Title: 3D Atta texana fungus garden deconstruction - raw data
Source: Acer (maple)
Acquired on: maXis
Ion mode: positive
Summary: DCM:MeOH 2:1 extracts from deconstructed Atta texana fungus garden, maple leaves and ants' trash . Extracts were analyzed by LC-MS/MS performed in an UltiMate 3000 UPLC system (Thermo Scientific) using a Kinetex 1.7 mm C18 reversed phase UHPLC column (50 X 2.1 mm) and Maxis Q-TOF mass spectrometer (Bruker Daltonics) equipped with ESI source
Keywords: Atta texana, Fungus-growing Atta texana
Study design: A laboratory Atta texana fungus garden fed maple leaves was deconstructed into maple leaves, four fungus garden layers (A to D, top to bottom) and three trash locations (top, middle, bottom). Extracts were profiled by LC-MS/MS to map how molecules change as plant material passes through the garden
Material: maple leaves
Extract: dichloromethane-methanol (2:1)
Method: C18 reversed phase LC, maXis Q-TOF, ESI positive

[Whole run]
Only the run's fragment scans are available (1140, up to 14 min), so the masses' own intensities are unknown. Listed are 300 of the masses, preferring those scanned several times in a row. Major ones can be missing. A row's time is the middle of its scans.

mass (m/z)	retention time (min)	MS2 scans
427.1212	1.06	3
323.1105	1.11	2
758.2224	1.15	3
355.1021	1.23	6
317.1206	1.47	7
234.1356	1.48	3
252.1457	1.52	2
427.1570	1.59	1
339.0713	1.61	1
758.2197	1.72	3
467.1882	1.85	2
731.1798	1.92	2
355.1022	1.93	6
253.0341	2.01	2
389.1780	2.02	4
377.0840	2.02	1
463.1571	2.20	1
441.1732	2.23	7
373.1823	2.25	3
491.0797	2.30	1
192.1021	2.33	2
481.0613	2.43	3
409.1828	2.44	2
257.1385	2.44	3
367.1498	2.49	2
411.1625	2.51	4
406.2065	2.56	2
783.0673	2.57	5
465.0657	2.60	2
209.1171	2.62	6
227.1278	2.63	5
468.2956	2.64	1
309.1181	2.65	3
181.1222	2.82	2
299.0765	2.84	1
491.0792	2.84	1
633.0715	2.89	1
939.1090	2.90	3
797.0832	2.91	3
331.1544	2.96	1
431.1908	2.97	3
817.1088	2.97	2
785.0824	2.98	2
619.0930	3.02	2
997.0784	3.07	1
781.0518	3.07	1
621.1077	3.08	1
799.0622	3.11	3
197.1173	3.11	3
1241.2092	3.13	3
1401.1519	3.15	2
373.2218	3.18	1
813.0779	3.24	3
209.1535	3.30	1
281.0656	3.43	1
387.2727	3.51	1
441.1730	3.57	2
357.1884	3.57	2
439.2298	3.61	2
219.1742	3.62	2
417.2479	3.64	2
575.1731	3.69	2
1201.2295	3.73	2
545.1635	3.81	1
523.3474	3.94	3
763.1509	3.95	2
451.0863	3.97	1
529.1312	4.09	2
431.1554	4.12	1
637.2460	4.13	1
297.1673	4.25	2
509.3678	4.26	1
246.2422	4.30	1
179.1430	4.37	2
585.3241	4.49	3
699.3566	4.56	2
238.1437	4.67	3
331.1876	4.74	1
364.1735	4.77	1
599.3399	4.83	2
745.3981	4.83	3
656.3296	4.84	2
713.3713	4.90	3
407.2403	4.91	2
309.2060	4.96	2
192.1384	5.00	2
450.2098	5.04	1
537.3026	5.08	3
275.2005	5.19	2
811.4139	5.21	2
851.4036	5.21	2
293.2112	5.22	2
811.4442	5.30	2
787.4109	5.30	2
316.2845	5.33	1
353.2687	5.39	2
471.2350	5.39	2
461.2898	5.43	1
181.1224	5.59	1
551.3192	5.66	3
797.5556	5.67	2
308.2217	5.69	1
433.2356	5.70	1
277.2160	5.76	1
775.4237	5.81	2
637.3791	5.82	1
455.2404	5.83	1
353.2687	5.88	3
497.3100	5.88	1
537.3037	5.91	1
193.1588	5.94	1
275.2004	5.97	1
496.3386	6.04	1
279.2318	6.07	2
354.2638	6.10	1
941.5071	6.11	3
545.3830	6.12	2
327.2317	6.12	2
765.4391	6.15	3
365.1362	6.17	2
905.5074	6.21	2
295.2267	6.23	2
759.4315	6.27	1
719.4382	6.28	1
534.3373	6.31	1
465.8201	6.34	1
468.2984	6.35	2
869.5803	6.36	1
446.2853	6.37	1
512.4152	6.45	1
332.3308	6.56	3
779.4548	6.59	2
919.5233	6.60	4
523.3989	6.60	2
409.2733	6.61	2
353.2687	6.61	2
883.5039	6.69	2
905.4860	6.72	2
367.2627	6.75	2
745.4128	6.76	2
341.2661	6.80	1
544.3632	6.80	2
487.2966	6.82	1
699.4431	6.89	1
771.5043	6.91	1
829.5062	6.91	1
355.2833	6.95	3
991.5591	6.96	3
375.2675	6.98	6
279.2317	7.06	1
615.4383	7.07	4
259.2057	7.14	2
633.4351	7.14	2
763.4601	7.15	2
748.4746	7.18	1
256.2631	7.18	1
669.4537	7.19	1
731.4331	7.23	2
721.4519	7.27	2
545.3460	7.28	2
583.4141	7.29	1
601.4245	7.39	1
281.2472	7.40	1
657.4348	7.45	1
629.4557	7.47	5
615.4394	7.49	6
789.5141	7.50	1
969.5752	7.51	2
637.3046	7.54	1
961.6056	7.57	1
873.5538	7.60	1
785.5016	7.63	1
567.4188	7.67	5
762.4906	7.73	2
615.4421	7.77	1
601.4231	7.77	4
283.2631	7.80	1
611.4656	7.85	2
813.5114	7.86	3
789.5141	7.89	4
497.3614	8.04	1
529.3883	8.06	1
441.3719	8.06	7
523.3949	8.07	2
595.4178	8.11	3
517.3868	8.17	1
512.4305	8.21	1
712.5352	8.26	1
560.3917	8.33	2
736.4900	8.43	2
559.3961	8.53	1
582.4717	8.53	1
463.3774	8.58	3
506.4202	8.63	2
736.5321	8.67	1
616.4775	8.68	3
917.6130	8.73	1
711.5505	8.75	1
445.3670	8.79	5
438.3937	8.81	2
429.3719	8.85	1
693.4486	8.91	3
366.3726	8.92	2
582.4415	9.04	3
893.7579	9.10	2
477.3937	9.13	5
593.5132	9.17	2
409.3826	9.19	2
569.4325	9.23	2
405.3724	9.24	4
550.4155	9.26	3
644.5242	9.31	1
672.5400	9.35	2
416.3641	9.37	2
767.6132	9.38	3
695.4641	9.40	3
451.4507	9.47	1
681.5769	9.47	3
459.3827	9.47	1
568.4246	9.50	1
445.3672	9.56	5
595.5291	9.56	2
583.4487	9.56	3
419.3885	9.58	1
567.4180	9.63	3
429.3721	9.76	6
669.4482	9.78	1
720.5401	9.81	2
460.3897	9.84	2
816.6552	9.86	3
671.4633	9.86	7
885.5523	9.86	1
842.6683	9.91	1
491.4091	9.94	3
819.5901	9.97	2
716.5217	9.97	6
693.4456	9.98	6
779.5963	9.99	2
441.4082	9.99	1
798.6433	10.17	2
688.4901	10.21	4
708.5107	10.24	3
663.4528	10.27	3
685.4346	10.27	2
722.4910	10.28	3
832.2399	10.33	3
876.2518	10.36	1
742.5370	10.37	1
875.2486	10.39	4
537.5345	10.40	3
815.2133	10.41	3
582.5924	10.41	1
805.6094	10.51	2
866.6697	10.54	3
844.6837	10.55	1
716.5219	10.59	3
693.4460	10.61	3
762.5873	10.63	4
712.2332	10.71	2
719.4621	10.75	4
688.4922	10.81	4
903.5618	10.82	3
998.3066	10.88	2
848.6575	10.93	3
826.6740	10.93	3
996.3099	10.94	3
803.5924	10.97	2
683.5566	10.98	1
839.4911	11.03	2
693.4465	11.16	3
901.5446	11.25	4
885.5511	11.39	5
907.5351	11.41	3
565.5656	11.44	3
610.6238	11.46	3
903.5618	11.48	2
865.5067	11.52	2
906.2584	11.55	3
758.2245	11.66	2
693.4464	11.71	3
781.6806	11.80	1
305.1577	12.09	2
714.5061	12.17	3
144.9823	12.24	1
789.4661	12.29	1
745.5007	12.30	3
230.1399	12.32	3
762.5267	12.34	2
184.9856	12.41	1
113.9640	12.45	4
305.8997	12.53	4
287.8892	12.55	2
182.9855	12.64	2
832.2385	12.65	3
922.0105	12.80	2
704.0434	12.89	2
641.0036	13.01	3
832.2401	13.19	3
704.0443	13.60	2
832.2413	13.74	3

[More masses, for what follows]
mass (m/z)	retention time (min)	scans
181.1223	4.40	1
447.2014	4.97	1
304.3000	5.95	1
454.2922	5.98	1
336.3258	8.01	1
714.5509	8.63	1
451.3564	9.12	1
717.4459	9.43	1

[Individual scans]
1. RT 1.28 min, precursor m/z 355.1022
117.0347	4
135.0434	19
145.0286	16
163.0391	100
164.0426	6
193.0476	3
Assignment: [M+H]+, C16H18O9, O=C(C=Cc1ccc(O)c(O)c1)OC1CC(O)(C(=O)O)CC(O)C1O, Chlorogenic Acid [level 2] Could also be Cryptochlorogenic acid (O=C(C=Cc1ccc(O)c(O)c1)OC1C(O)CC(O)(C(=O)O)CC1O).
Peak assignments:
- m/z 163.0391 C9H7O3+
- m/z 145.0286 C9H5O2+
- m/z 135.0434 C8H7O2+

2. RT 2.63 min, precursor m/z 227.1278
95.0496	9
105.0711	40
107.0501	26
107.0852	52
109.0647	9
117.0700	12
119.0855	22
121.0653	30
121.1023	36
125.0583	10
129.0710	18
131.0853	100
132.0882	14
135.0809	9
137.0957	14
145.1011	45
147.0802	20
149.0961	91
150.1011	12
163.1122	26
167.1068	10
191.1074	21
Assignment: Tentative: 12-hydroxyjasmonic acid (C12H18O4, [M+H]+), C(O)CC=CCC1C(=O)CCC1CC(=O)O, or a close isomer.
Peak assignments:
- m/z 191.1074 C12H15O2+ (2 H2O lost)
- m/z 167.1068 C10H15O2+ (C2H4O2 lost)
- m/z 163.1122 C11H15O+ (CH2O2 + H2O lost)
- m/z 149.0961 C10H13O+ (C2H6O3 lost)
- m/z 147.0802 C10H11O+
- m/z 145.1011 C11H13+
- m/z 137.0957 C9H13O+ (C3H6O3 lost)
- m/z 131.0853 C10H11+
- m/z 129.0710 C10H9+
- m/z 121.1023 C9H13+
- m/z 121.0653 C8H9O+
- m/z 119.0855 C9H11+
- m/z 117.0700 C9H9+
- m/z 109.0647 C7H9O+
- m/z 107.0852 C8H11+
- m/z 107.0501 C7H7O+
- m/z 95.0496 C6H7O+

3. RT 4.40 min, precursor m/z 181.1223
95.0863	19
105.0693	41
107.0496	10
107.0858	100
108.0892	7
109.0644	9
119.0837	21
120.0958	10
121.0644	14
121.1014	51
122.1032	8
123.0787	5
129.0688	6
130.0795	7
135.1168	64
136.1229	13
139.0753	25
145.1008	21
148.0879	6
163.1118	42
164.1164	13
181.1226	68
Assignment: [M+H]+ of C11H16O2, probably Dihydroactinidiolide, CC1(C)CCCC2(C)OC(=O)C=C12. Confidence 0.73.
Peak assignments:
- m/z 181.1226 C11H17O2+ (precursor)
- m/z 163.1118 C11H15O+ (H2O lost)
- m/z 145.1008 C11H13+ (2 H2O lost)
- m/z 139.0753 C8H11O2+ (C3H6 lost)
- m/z 135.1168 C10H15+ (CH2O2 lost)
- m/z 121.1014 C9H13+ (C2H4O2 lost)
- m/z 121.0644 C8H9O+ (C3H8O lost)
- m/z 109.0644 C7H9O+ (C4H8O lost)
- m/z 107.0858 C8H11+ (C3H6O2 lost)
- m/z 107.0496 C7H7O+ (C4H10O lost)
- m/z 105.0693 C8H9+ (C3H8O2 lost)
- m/z 95.0863 C7H11+ (C4H6O2 lost)
Structure candidates for C11H16O2 [M+H]+, most likely first:
- Dihydroactinidiolide, CC1(C)CCCC2(C)OC(=O)C=C12 (73%)
- 3,6,6-trimethyl-4,5,7,7a-tetrahydro-1-benzofuran-2-one, CC1=C2CCC(C)(C)CC2OC1=O (6%)
- 3,4-dimethyl-1-oxaspiro[4.5]dec-3-en-2-one, CC1=C(C)C2(CCCCC2)OC1=O (5%)
- something else (16%)

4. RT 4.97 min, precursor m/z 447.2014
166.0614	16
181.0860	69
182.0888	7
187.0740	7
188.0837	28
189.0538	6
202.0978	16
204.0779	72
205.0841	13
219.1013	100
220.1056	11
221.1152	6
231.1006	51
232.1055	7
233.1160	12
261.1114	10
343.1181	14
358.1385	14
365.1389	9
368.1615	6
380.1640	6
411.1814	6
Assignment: [M+H]+ of epiyangambin (C24H30O8); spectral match. COc1cc(C2OCC3C(c4cc(OC)c(OC)c(OC)c4)OCC23)cc(OC)c1OC.
Peak assignments:
- m/z 411.1814 C24H27O6+ (2 H2O lost)
- m/z 365.1389 C22H21O5+
- m/z 343.1181 C19H19O6+
- m/z 261.1114 C15H17O4+
- m/z 231.1006 C14H15O3+
- m/z 219.1013 C13H15O3+
- m/z 204.0779 C12H12O3+•
- m/z 188.0837 C12H12O2+•
- m/z 181.0860 C10H13O3+

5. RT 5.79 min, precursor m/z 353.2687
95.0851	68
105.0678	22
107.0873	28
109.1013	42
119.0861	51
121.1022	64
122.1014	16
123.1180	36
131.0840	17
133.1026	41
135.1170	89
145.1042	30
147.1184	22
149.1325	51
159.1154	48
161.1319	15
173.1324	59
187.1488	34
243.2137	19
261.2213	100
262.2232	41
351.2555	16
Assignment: Likely the lipid MG 18:3 (C21H36O4, [M+H]+). Confidence 0.86.
Peak assignments:
- m/z 261.2213 C18H29O+ (C3H8O3 lost)
- m/z 187.1488 C14H19+
- m/z 173.1324 C13H17+
- m/z 161.1319 C12H17+
- m/z 149.1325 C11H17+
- m/z 135.1170 C10H15+
- m/z 121.1022 C9H13+
- m/z 119.0861 C9H11+
- m/z 109.1013 C8H13+
- m/z 95.0851 C7H11+

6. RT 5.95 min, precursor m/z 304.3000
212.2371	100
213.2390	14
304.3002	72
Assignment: Tentatively Benzododecinium, CCCCCCCCCCCC[N+](C)(C)Cc1ccccc1 or a related isomer (C21H38N, [M]+). Confidence 0.52. Likely class: Benzene and substituted derivatives. This scan alone may not settle the call.
Peak assignments:
- m/z 304.3002 C21H38N+ (precursor)
- m/z 212.2371 C14H30N+ (C7H8 lost)

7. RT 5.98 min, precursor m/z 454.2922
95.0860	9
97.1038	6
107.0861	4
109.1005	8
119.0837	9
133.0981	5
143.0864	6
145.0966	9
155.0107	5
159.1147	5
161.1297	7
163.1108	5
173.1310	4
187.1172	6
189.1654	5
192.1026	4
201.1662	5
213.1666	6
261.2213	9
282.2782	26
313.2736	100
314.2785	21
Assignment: Lipid: LPE 16:0 (C21H44NO7P, [M+H]+).
Peak assignments:
- m/z 313.2736 C19H37O3+
- m/z 282.2782 C18H36NO+
- m/z 261.2213 C18H29O+
- m/z 192.1026 C11H14NO2+
- m/z 155.0107 C3H8O5P+
- m/z 143.0864 C11H11+
- m/z 109.1005 C8H13+
- m/z 107.0861 C8H11+
- m/z 95.0860 C7H11+

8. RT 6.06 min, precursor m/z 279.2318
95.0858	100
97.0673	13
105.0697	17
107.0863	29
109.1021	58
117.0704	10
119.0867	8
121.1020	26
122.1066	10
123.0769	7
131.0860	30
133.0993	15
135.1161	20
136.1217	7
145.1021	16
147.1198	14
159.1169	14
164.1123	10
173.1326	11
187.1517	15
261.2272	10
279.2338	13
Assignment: A weak lead: FA 18:3, C18H30O2, [M+H]+. Confidence 0.52.
Peak assignments:
- m/z 279.2338 C18H31O2+ (precursor)
- m/z 145.1021 C11H13+
- m/z 135.1161 C10H15+
- m/z 131.0860 C10H11+
- m/z 121.1020 C9H13+
- m/z 117.0704 C9H9+
- m/z 109.1021 C8H13+
- m/z 107.0863 C8H11+
- m/z 105.0697 C8H9+
- m/z 95.0858 C7H11+

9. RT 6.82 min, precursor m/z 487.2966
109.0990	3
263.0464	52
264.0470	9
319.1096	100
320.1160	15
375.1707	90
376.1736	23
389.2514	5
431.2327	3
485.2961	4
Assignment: [M+H]+ of C29H43O4P; best candidate, uncertain: CC(C)(C)c1cc2c(c(C(C)(C)C)c1)OP(=O)(O)Oc1c(cc(C(C)(C)C)cc1C(C)(C)C)C2. Confidence 0.56.
Peak assignments:
- m/z 375.1707 C21H28O4P+
- m/z 319.1096 C17H20O4P+
- m/z 263.0464 C13H12O4P+
Structure candidates for C29H43O4P [M+H]+, most likely first:
- CC(C)(C)c1cc2c(c(C(C)(C)C)c1)OP(=O)(O)Oc1c(cc(C(C)(C)C)cc1C(C)(C)C)C2 (56%)
- something else (44%)

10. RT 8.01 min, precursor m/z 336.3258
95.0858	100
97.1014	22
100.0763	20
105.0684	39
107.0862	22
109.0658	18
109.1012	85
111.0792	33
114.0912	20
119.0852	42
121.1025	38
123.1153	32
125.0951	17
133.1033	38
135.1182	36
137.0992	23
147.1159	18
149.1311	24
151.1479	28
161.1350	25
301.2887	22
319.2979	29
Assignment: A weak lead: FA 22:2 amide, C22H41NO, [M+H]+.

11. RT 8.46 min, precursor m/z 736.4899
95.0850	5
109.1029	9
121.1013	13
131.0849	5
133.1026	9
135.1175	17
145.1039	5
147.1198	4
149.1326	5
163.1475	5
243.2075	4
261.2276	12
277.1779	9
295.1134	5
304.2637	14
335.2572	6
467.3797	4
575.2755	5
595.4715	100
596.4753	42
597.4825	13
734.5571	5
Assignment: [M+H]+ of PE 36:6, C41H70NO8P (rule-based lipid annotation).
Peak assignments:
- m/z 335.2572 C21H35O3+
- m/z 304.2637 C20H34NO+
- m/z 295.1134 C22H15O+
- m/z 163.1475 C12H19+
- m/z 149.1326 C11H17+
- m/z 135.1175 C10H15+
- m/z 131.0849 C10H11+
- m/z 121.1013 C9H13+
- m/z 95.0850 C7H11+

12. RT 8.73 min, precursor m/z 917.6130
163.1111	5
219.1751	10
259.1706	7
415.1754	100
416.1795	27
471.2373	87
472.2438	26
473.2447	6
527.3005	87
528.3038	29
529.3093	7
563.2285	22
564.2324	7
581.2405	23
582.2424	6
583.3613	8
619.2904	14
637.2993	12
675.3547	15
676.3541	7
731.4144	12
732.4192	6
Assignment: [M+H]+ of C56H84O10; best candidate, uncertain: CC(C)(C)c1cc(CCC(=O)OCC(CO)(COC(=O)CCc2cc(C(C)(C)C)c(O)c(C(C)(C)C)c2)COC(=O)CCc2cc(C(C)(C)C)c(O)c(C(C)(C)C)c2)cc(C(C)(C)C)c1O. This scan alone may not settle the call. Confidence 0.68.
Peak assignments:
- m/z 731.4144 C44H59O9+
- m/z 675.3547 C40H51O9+
- m/z 637.2993 C36H45O10+
- m/z 619.2904 C36H43O9+
- m/z 583.3613 C35H51O7+
- m/z 581.2405 C32H37O10+
- m/z 563.2285 C32H35O9+
- m/z 527.3005 C31H43O7+
- m/z 472.2438 C27H36O7+•
- m/z 471.2373 C27H35O7+
- m/z 415.1754 C23H27O7+
- m/z 259.1706 C17H23O2+
- m/z 219.1751 C15H23O+
- m/z 163.1111 C11H15O+
Structure candidates for C56H84O10 [M+H]+, most likely first:
- CC(C)(C)c1cc(CCC(=O)OCC(CO)(COC(=O)CCc2cc(C(C)(C)C)c(O)c(C(C)(C)C)c2)COC(=O)CCc2cc(C(C)(C)C)c(O)c(C(C)(C)C)c2)cc(C(C)(C)C)c1O (68%)
- something else (32%)

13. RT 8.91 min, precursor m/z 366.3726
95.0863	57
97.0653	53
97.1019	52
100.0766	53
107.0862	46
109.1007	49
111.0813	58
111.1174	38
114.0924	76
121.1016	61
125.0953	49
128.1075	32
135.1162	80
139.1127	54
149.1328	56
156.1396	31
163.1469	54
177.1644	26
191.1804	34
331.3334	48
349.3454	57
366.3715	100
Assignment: A weak lead: FA 24:1 amide, C24H47NO, [M+H]+. Confidence 0.52.
Peak assignments:
- m/z 366.3715 C24H48NO+ (precursor)
- m/z 349.3454 C24H45O+ (NH3 lost)
- m/z 191.1804 C14H23+
- m/z 177.1644 C13H21+
- m/z 149.1328 C11H17+
- m/z 139.1127 C9H15O+
- m/z 135.1162 C10H15+
- m/z 128.1075 C7H14NO+
- m/z 125.0953 C8H13O+
- m/z 121.1016 C9H13+
- m/z 114.0924 C6H12NO+
- m/z 111.1174 C8H15+
- m/z 111.0813 C7H11O+
- m/z 109.1007 C8H13+
- m/z 107.0862 C8H11+
- m/z 100.0766 C5H10NO+
- m/z 97.1019 C7H13+
- m/z 97.0653 C6H9O+
- m/z 95.0863 C7H11+

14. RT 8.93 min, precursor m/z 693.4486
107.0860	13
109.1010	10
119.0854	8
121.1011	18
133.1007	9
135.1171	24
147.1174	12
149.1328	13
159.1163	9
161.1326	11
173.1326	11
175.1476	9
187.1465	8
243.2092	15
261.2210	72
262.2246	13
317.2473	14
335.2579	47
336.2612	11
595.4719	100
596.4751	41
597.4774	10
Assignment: Likely the lipid PA 36:6 (C39H65O8P, [M+H]+). Confidence 0.74.
Peak assignments:
- m/z 595.4719 C39H63O4+ (H3PO4 lost)
- m/z 335.2579 C21H35O3+
- m/z 317.2473 C21H33O2+
- m/z 261.2210 C18H29O+
- m/z 175.1476 C13H19+
- m/z 173.1326 C13H17+
- m/z 161.1326 C12H17+
- m/z 159.1163 C12H15+
- m/z 149.1328 C11H17+
- m/z 147.1174 C11H15+
- m/z 135.1171 C10H15+
- m/z 133.1007 C10H13+
- m/z 121.1011 C9H13+
- m/z 119.0854 C9H11+
- m/z 109.1010 C8H13+
- m/z 107.0860 C8H11+

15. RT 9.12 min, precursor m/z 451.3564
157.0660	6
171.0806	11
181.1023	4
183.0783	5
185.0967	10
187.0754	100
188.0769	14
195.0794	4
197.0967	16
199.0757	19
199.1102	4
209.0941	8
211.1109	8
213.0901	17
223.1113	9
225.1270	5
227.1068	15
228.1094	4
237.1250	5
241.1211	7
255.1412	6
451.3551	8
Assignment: Tentatively Phylloquinone, CC(=CCC1=C(C)C(=O)c2ccccc2C1=O)CCCC(C)CCCC(C)CCCC(C)C or a related isomer (C31H46O2, [M+H]+). Confidence 0.67.
Peak assignments:
- m/z 451.3551 C31H47O2+ (precursor)
- m/z 227.1068 C15H15O2+
- m/z 225.1270 C16H17O+
- m/z 223.1113 C16H15O+
- m/z 211.1109 C15H15O+
- m/z 199.0757 C13H11O2+
- m/z 197.0967 C14H13O+
- m/z 187.0754 C12H11O2+
- m/z 185.0967 C13H13O+
- m/z 171.0806 C12H11O+

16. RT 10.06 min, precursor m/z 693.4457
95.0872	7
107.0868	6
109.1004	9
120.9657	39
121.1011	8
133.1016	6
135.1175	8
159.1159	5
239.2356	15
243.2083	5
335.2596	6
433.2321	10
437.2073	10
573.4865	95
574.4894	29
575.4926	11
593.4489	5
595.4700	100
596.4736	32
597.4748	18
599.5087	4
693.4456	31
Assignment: Lipid PA 34:3 (C37H67O8P, [M+Na]+); chains and positions are not fixed. Confidence 0.94.
Peak assignments:
- m/z 693.4456 C37H67NaO8P+ (precursor)
- m/z 595.4700 C37H64NaO4+ (H3PO4 lost)
- m/z 573.4865 C35H66NaO4+
- m/z 437.2073 C21H35NaO6P+
- m/z 433.2321 C19H39NaO7P+
- m/z 335.2596 C21H35O3+
- m/z 135.1175 C10H15+
- m/z 133.1016 C10H13+
- m/z 121.1011 C9H13+
- m/z 109.1004 C8H13+

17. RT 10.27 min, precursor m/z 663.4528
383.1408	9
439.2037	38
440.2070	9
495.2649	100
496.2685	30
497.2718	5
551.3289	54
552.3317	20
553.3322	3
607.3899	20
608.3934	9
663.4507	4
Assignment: Tris(2,4-di-tert-butylphenyl)phosphate, C42H63O4P, [M+H]+, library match (level 2). SMILES CC(C)(C)c1ccc(OP(=O)(Oc2ccc(C(C)(C)C)cc2C(C)(C)C)Oc2ccc(C(C)(C)C)cc2C(C)(C)C)c(C(C)(C)C)c1.
Peak assignments:
- m/z 663.4507 C42H64O4P+ (precursor)
- m/z 607.3899 C38H56O4P+ (C4H8 lost)
- m/z 551.3289 C34H48O4P+
- m/z 495.2649 C30H40O4P+
- m/z 439.2037 C26H32O4P+
- m/z 383.1408 C22H24O4P+

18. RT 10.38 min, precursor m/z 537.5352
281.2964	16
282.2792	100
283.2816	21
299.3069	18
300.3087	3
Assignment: Tentatively N-[2-(hexadecanoylamino)ethyl]hexadecanamide, CCCCCCCCCCCCCCCC(=O)NCCNC(=O)CCCCCCCCCCCCCCC or a related isomer (C34H68N2O2, [M+H]+). Confidence 0.68. Likely class: Fatty Acyls.
Peak assignments:
- m/z 299.3069 C18H39N2O+
- m/z 282.2792 C18H36NO+
- m/z 281.2964 C18H37N2+

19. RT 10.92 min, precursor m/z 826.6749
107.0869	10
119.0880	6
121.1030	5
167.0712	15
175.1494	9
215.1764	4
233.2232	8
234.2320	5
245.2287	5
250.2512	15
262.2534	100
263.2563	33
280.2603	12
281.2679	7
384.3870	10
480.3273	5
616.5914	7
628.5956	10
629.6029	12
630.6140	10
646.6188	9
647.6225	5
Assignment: Likely the lipid HexCer 42:2;O3 (C48H91NO9, [M+H]+). Confidence 0.77.
Peak assignments:
- m/z 629.6029 C46H77+
- m/z 628.5956 C46H76+•
- m/z 616.5914 C37H78NO5+
- m/z 262.2534 C18H32N+
- m/z 167.0712 C9H11O3+

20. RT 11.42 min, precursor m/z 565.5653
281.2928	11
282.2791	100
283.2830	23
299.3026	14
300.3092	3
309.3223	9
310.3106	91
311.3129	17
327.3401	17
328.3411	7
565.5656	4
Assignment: Likely N-[2-(hexadecanoylamino)ethyl]octadecanamide, CCCCCCCCCCCCCCCCCC(=O)NCCNC(=O)CCCCCCCCCCCCCCC or a close isomer (C36H72N2O2, [M+H]+). This scan alone may not settle the call. Confidence 0.74.
Peak assignments:
- m/z 565.5656 C36H73N2O2+ (precursor)
- m/z 310.3106 C20H40NO+
- m/z 282.2791 C18H36NO+

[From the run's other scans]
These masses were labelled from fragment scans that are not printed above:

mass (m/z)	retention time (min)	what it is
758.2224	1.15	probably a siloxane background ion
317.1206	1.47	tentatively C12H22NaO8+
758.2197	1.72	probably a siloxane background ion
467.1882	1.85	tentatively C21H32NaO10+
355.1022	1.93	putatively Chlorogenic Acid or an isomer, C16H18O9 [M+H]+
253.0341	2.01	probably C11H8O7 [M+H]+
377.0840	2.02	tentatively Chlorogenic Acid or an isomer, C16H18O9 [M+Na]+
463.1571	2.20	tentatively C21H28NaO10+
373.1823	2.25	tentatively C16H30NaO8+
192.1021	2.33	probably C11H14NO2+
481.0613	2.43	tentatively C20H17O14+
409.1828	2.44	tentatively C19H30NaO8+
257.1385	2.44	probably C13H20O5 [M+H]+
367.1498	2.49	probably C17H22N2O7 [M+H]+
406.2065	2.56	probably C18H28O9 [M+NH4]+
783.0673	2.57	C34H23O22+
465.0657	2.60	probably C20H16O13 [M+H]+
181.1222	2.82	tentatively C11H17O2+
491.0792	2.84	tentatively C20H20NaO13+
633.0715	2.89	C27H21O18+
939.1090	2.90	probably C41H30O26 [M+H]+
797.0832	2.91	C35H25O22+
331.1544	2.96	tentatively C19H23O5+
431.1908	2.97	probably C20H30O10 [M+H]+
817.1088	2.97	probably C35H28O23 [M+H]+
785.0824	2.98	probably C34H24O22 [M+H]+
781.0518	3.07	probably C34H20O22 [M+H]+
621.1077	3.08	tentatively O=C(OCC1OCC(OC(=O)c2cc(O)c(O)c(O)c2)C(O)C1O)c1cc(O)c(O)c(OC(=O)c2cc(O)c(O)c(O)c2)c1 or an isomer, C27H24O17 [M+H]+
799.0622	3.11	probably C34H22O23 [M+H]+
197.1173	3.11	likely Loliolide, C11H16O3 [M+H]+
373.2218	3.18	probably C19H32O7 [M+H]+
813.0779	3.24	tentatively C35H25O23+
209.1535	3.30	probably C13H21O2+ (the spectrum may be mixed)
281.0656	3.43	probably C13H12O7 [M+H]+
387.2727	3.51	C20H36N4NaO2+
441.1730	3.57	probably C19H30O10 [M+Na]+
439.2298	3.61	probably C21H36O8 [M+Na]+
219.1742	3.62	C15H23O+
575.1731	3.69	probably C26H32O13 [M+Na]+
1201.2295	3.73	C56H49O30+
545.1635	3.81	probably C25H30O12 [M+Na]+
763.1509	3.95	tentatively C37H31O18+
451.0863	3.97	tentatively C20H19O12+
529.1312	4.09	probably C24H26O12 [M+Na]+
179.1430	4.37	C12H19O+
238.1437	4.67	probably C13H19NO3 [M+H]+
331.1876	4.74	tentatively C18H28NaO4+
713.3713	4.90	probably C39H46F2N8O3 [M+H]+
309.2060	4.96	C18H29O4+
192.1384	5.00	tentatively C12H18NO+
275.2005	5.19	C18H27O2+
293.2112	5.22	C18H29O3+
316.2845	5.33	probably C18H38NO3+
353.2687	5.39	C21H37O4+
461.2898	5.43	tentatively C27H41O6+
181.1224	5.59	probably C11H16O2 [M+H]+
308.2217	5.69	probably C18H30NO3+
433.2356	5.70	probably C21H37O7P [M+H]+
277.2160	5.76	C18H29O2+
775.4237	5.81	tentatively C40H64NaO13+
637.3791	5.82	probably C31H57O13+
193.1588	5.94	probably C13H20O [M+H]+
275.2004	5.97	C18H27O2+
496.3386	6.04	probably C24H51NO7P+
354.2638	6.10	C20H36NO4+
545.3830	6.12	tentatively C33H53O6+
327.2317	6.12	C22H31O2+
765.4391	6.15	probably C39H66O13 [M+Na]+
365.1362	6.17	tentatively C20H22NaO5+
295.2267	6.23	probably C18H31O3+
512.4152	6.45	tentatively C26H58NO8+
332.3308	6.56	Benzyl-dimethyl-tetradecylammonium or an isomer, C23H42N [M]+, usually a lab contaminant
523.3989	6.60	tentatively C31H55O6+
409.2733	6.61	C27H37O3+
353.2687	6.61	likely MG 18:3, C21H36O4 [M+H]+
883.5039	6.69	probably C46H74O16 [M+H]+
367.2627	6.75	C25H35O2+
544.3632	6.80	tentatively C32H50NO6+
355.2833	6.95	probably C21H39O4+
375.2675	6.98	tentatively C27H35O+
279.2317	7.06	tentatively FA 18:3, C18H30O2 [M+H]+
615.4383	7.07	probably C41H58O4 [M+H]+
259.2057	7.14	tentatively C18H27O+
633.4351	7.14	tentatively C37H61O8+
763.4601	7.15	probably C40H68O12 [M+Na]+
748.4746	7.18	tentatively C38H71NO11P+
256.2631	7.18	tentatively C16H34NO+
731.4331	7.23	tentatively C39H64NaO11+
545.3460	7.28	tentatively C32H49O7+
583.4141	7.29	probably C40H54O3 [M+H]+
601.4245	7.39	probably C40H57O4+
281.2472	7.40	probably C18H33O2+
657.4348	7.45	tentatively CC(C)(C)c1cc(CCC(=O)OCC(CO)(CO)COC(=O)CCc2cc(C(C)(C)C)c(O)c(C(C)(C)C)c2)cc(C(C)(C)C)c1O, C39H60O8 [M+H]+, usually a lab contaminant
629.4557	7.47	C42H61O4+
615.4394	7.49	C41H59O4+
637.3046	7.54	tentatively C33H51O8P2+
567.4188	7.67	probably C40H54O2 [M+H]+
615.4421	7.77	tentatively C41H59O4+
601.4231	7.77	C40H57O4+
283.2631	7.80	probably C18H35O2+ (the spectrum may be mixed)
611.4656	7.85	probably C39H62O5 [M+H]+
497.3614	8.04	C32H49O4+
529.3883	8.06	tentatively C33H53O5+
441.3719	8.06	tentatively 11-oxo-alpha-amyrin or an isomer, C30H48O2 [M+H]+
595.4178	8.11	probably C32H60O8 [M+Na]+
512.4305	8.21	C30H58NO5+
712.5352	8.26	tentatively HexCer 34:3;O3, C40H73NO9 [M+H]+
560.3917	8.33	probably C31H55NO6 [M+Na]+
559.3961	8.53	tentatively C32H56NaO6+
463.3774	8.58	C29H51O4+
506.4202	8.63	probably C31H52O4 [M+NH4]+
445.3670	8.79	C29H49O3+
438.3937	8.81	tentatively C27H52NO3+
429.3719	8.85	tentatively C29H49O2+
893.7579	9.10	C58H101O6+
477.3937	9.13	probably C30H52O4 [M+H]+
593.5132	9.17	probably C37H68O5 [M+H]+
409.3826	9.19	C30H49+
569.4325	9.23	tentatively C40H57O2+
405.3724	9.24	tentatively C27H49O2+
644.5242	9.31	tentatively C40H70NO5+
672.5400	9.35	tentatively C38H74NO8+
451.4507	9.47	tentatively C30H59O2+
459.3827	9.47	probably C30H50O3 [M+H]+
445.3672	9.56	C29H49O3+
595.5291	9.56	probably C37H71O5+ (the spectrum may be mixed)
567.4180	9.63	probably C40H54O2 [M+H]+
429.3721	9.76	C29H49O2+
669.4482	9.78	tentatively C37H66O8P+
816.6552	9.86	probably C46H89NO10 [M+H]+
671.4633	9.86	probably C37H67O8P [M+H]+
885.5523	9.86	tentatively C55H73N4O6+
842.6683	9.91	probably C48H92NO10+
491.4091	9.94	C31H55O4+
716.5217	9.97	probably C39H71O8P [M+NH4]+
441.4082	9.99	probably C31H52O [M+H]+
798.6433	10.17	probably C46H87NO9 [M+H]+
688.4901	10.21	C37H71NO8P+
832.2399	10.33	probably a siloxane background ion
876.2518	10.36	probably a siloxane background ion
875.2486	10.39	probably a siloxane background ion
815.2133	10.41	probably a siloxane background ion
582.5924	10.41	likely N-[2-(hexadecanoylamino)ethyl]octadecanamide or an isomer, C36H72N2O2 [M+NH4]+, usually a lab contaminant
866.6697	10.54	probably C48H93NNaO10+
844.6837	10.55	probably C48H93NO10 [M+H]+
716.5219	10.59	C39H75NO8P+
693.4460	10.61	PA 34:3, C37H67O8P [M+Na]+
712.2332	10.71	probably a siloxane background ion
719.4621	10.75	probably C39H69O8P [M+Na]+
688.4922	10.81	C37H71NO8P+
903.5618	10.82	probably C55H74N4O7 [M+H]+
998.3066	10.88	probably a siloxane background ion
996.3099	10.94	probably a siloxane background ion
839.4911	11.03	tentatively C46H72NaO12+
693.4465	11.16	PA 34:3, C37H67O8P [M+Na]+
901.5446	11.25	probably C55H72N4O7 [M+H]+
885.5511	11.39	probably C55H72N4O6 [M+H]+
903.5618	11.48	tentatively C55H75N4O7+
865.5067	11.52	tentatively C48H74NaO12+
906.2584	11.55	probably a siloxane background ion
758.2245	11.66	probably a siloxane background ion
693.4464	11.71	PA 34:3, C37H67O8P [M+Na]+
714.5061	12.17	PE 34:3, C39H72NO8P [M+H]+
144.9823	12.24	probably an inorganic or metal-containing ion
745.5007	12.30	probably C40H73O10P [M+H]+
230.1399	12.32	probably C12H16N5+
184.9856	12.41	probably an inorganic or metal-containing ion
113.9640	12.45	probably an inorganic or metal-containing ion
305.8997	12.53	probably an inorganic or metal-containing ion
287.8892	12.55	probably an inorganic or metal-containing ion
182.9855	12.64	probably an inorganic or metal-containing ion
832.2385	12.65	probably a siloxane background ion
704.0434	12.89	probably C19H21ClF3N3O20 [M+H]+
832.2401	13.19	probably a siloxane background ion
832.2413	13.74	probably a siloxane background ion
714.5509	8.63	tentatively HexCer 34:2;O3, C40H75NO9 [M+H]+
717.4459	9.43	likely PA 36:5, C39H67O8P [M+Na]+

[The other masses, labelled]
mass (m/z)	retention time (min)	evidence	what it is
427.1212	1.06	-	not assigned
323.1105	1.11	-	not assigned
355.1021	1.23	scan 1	putatively Chlorogenic Acid or an isomer, C16H18O9 [M+H]+
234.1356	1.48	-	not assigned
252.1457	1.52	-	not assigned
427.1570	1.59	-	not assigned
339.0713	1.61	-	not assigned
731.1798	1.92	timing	probably [2M+Na]+ of the molecule that gives 355.1022 (putatively Chlorogenic Acid or an isomer)
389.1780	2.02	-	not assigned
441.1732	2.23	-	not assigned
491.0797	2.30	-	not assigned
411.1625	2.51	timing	probably [M+Na]+ of the molecule that gives 406.2065 (C18H28O9)
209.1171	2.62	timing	probably [M+H-H2O]+ of the molecule that gives 227.1278 (tentatively 12-hydroxyjasmonic acid or an isomer)
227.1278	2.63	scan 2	tentatively 12-hydroxyjasmonic acid or an isomer, C12H18O4 [M+H]+
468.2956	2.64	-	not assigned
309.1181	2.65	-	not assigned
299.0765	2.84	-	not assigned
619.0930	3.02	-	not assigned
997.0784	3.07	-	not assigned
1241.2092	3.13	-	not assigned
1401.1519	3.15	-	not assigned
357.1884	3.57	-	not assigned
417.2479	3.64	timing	probably [M+H]+ of the molecule that gives 439.2298 (C21H36O8)
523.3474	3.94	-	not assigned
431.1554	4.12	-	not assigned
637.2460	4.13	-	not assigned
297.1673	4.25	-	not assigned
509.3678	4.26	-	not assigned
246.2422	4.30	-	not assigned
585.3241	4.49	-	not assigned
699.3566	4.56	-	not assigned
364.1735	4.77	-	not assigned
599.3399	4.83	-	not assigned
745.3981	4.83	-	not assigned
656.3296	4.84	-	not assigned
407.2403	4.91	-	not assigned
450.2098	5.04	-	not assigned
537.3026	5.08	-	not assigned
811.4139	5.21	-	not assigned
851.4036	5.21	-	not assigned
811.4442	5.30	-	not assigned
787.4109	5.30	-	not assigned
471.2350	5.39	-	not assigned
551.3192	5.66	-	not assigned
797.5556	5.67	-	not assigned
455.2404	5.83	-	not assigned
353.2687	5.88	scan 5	likely MG 18:3, C21H36O4 [M+H]+
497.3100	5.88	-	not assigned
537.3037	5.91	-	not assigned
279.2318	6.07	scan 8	tentatively FA 18:3, C18H30O2 [M+H]+
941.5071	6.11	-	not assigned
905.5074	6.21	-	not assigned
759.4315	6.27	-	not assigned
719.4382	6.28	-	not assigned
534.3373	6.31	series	probably a PEG-type polymer or detergent, one of a series with steps of C2H4O
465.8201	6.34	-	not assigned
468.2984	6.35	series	probably a PEG-type polymer or detergent, one of a series with steps of C2H4O
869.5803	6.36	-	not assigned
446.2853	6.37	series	probably a PEG-type polymer or detergent, one of a series with steps of C2H4O
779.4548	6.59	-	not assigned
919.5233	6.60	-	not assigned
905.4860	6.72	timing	probably [M+Na]+ of the molecule that gives 883.5039 (C46H74O16)
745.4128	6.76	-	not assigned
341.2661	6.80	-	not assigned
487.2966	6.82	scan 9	tentatively CC(C)(C)c1cc2c(c(C(C)(C)C)c1)OP(=O)(O)Oc1c(cc(C(C)(C)C)cc1C(C)(C)C)C2, C29H43O4P [M+H]+, usually a lab contaminant
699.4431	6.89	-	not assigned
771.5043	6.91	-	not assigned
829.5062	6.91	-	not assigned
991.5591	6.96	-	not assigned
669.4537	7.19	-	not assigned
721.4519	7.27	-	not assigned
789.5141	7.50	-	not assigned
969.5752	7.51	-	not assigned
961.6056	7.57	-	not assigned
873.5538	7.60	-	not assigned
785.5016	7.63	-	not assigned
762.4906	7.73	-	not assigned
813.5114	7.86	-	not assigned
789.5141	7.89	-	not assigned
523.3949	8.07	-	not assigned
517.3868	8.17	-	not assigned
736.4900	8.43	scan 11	PE 36:6, C41H70NO8P [M+H]+
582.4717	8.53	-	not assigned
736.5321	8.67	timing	probably [M+Na]+ of the molecule that gives 714.5509 (tentatively HexCer 34:2;O3)
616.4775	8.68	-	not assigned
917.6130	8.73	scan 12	tentatively CC(C)(C)c1cc(CCC(=O)OCC(CO)(COC(=O)CCc2cc(C(C)(C)C)c(O)c(C(C)(C)C)c2)COC(=O)CCc2cc(C(C)(C)C)c(O)c(C(C)(C)C)c2)cc(C(C)(C)C)c1O, C56H84O10 [M+H]+, usually a lab contaminant
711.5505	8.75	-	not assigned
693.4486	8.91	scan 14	likely PA 36:6, C39H65O8P [M+H]+
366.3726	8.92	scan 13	tentatively FA 24:1 amide, C24H47NO [M+H]+, usually a lab contaminant
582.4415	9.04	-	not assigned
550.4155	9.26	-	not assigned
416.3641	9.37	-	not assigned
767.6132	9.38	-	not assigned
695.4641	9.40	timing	probably [M+H]+ of the molecule that gives 717.4459 (likely PA 36:5)
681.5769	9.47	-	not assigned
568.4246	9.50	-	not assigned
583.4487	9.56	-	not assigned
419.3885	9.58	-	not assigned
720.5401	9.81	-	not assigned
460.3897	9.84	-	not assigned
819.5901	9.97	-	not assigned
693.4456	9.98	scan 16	PA 34:3, C37H67O8P [M+Na]+
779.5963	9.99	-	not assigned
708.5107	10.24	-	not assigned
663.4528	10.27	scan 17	putatively Tris(2,4-di-tert-butylphenyl)phosphate, C42H63O4P [M+H]+, usually a lab contaminant
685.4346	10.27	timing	probably [M+Na]+ of the molecule that gives 663.4528 (putatively Tris(2,4-di-tert-butylphenyl)phosphate), usually a lab contaminant
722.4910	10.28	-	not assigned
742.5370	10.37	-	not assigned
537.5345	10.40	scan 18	tentatively N-[2-(hexadecanoylamino)ethyl]hexadecanamide or an isomer, C34H68N2O2 [M+H]+, usually a lab contaminant
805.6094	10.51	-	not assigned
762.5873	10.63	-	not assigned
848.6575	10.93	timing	probably [M+Na]+ of the molecule that gives 826.6740 (likely HexCer 42:2;O3)
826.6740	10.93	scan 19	likely HexCer 42:2;O3, C48H91NO9 [M+H]+
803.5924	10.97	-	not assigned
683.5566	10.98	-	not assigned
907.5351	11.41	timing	probably [M+Na]+ of the molecule that gives 885.5511 (C55H72N4O6)
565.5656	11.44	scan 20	likely N-[2-(hexadecanoylamino)ethyl]octadecanamide or an isomer, C36H72N2O2 [M+H]+, usually a lab contaminant
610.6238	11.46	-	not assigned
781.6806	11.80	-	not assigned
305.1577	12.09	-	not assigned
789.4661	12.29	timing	probably [M+2Na-H]+ of the molecule that gives 745.5007 (C40H73O10P)
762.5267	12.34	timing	probably [M+NH4]+ of the molecule that gives 745.5007 (C40H73O10P)
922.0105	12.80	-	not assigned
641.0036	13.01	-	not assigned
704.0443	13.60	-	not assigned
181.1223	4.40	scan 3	likely Dihydroactinidiolide, C11H16O2 [M+H]+
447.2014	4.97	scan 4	putatively epiyangambin, C24H30O8 [M+H]+
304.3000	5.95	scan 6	tentatively Benzododecinium or an isomer, C21H38N [M]+, usually a lab contaminant
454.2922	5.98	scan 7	LPE 16:0, C21H44NO7P [M+H]+
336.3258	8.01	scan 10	tentatively FA 22:2 amide, C22H41NO [M+H]+, usually a lab contaminant
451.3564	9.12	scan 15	tentatively Phylloquinone or an isomer, C31H46O2 [M+H]+

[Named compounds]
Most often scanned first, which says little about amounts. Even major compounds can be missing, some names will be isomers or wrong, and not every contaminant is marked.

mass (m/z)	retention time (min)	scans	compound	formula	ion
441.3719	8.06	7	tentatively 11-oxo-alpha-amyrin or an isomer	C30H48O2	[M+H]+
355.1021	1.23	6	putatively Chlorogenic Acid or an isomer	C16H18O9	[M+H]+
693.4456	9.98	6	PA 34:3	C37H67O8P	[M+Na]+
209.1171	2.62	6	tentatively 12-hydroxyjasmonic acid or an isomer	C12H18O4	probably [M+H-H2O]+
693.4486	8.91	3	likely PA 36:6	C39H65O8P	[M+H]+
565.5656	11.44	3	likely N-[2-(hexadecanoylamino)ethyl]octadecanamide or an isomer, usually a lab contaminant	C36H72N2O2	[M+H]+
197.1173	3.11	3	likely Loliolide	C11H16O3	[M+H]+
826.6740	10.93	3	likely HexCer 42:2;O3	C48H91NO9	[M+H]+
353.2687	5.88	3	likely MG 18:3	C21H36O4	[M+H]+
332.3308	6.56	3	Benzyl-dimethyl-tetradecylammonium or an isomer, usually a lab contaminant	C23H42N	[M]+
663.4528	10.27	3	putatively Tris(2,4-di-tert-butylphenyl)phosphate, usually a lab contaminant	C42H63O4P	[M+H]+
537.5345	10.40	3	tentatively N-[2-(hexadecanoylamino)ethyl]hexadecanamide or an isomer, usually a lab contaminant	C34H68N2O2	[M+H]+
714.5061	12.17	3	PE 34:3	C39H72NO8P	[M+H]+
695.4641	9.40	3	likely PA 36:5	C39H67O8P	probably [M+H]+
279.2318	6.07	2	tentatively FA 18:3	C18H30O2	[M+H]+
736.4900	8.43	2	PE 36:6	C41H70NO8P	[M+H]+
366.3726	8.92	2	tentatively FA 24:1 amide, usually a lab contaminant	C24H47NO	[M+H]+
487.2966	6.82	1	tentatively CC(C)(C)c1cc2c(c(C(C)(C)C)c1)OP(=O)(O)Oc1c(cc(C(C)(C)C)cc1C(C)(C)C)C2, usually a lab contaminant	C29H43O4P	[M+H]+
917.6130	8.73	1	tentatively CC(C)(C)c1cc(CCC(=O)OCC(CO)(COC(=O)CCc2cc(C(C)(C)C)c(O)c(C(C)(C)C)c2)COC(=O)CCc2cc(C(C)(C)C)c(O)c(C(C)(C)C)c2)cc(C(C)(C)C)c1O, usually a lab contaminant	C56H84O10	[M+H]+
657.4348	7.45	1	tentatively CC(C)(C)c1cc(CCC(=O)OCC(CO)(CO)COC(=O)CCc2cc(C(C)(C)C)c(O)c(C(C)(C)C)c2)cc(C(C)(C)C)c1O, usually a lab contaminant	C39H60O8	[M+H]+
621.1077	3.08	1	tentatively O=C(OCC1OCC(OC(=O)c2cc(O)c(O)c(O)c2)C(O)C1O)c1cc(O)c(O)c(OC(=O)c2cc(O)c(O)c(O)c2)c1 or an isomer	C27H24O17	[M+H]+
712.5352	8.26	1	tentatively HexCer 34:3;O3	C40H73NO9	[M+H]+
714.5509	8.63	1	tentatively HexCer 34:2;O3	C40H75NO9	[M+H]+
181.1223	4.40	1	likely Dihydroactinidiolide	C11H16O2	[M+H]+
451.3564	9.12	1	tentatively Phylloquinone or an isomer	C31H46O2	[M+H]+
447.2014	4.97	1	putatively epiyangambin	C24H30O8	[M+H]+
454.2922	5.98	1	LPE 16:0	C21H44NO7P	[M+H]+
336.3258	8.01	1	tentatively FA 22:2 amide, usually a lab contaminant	C22H41NO	[M+H]+
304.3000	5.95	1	tentatively Benzododecinium or an isomer, usually a lab contaminant	C21H38N	[M]+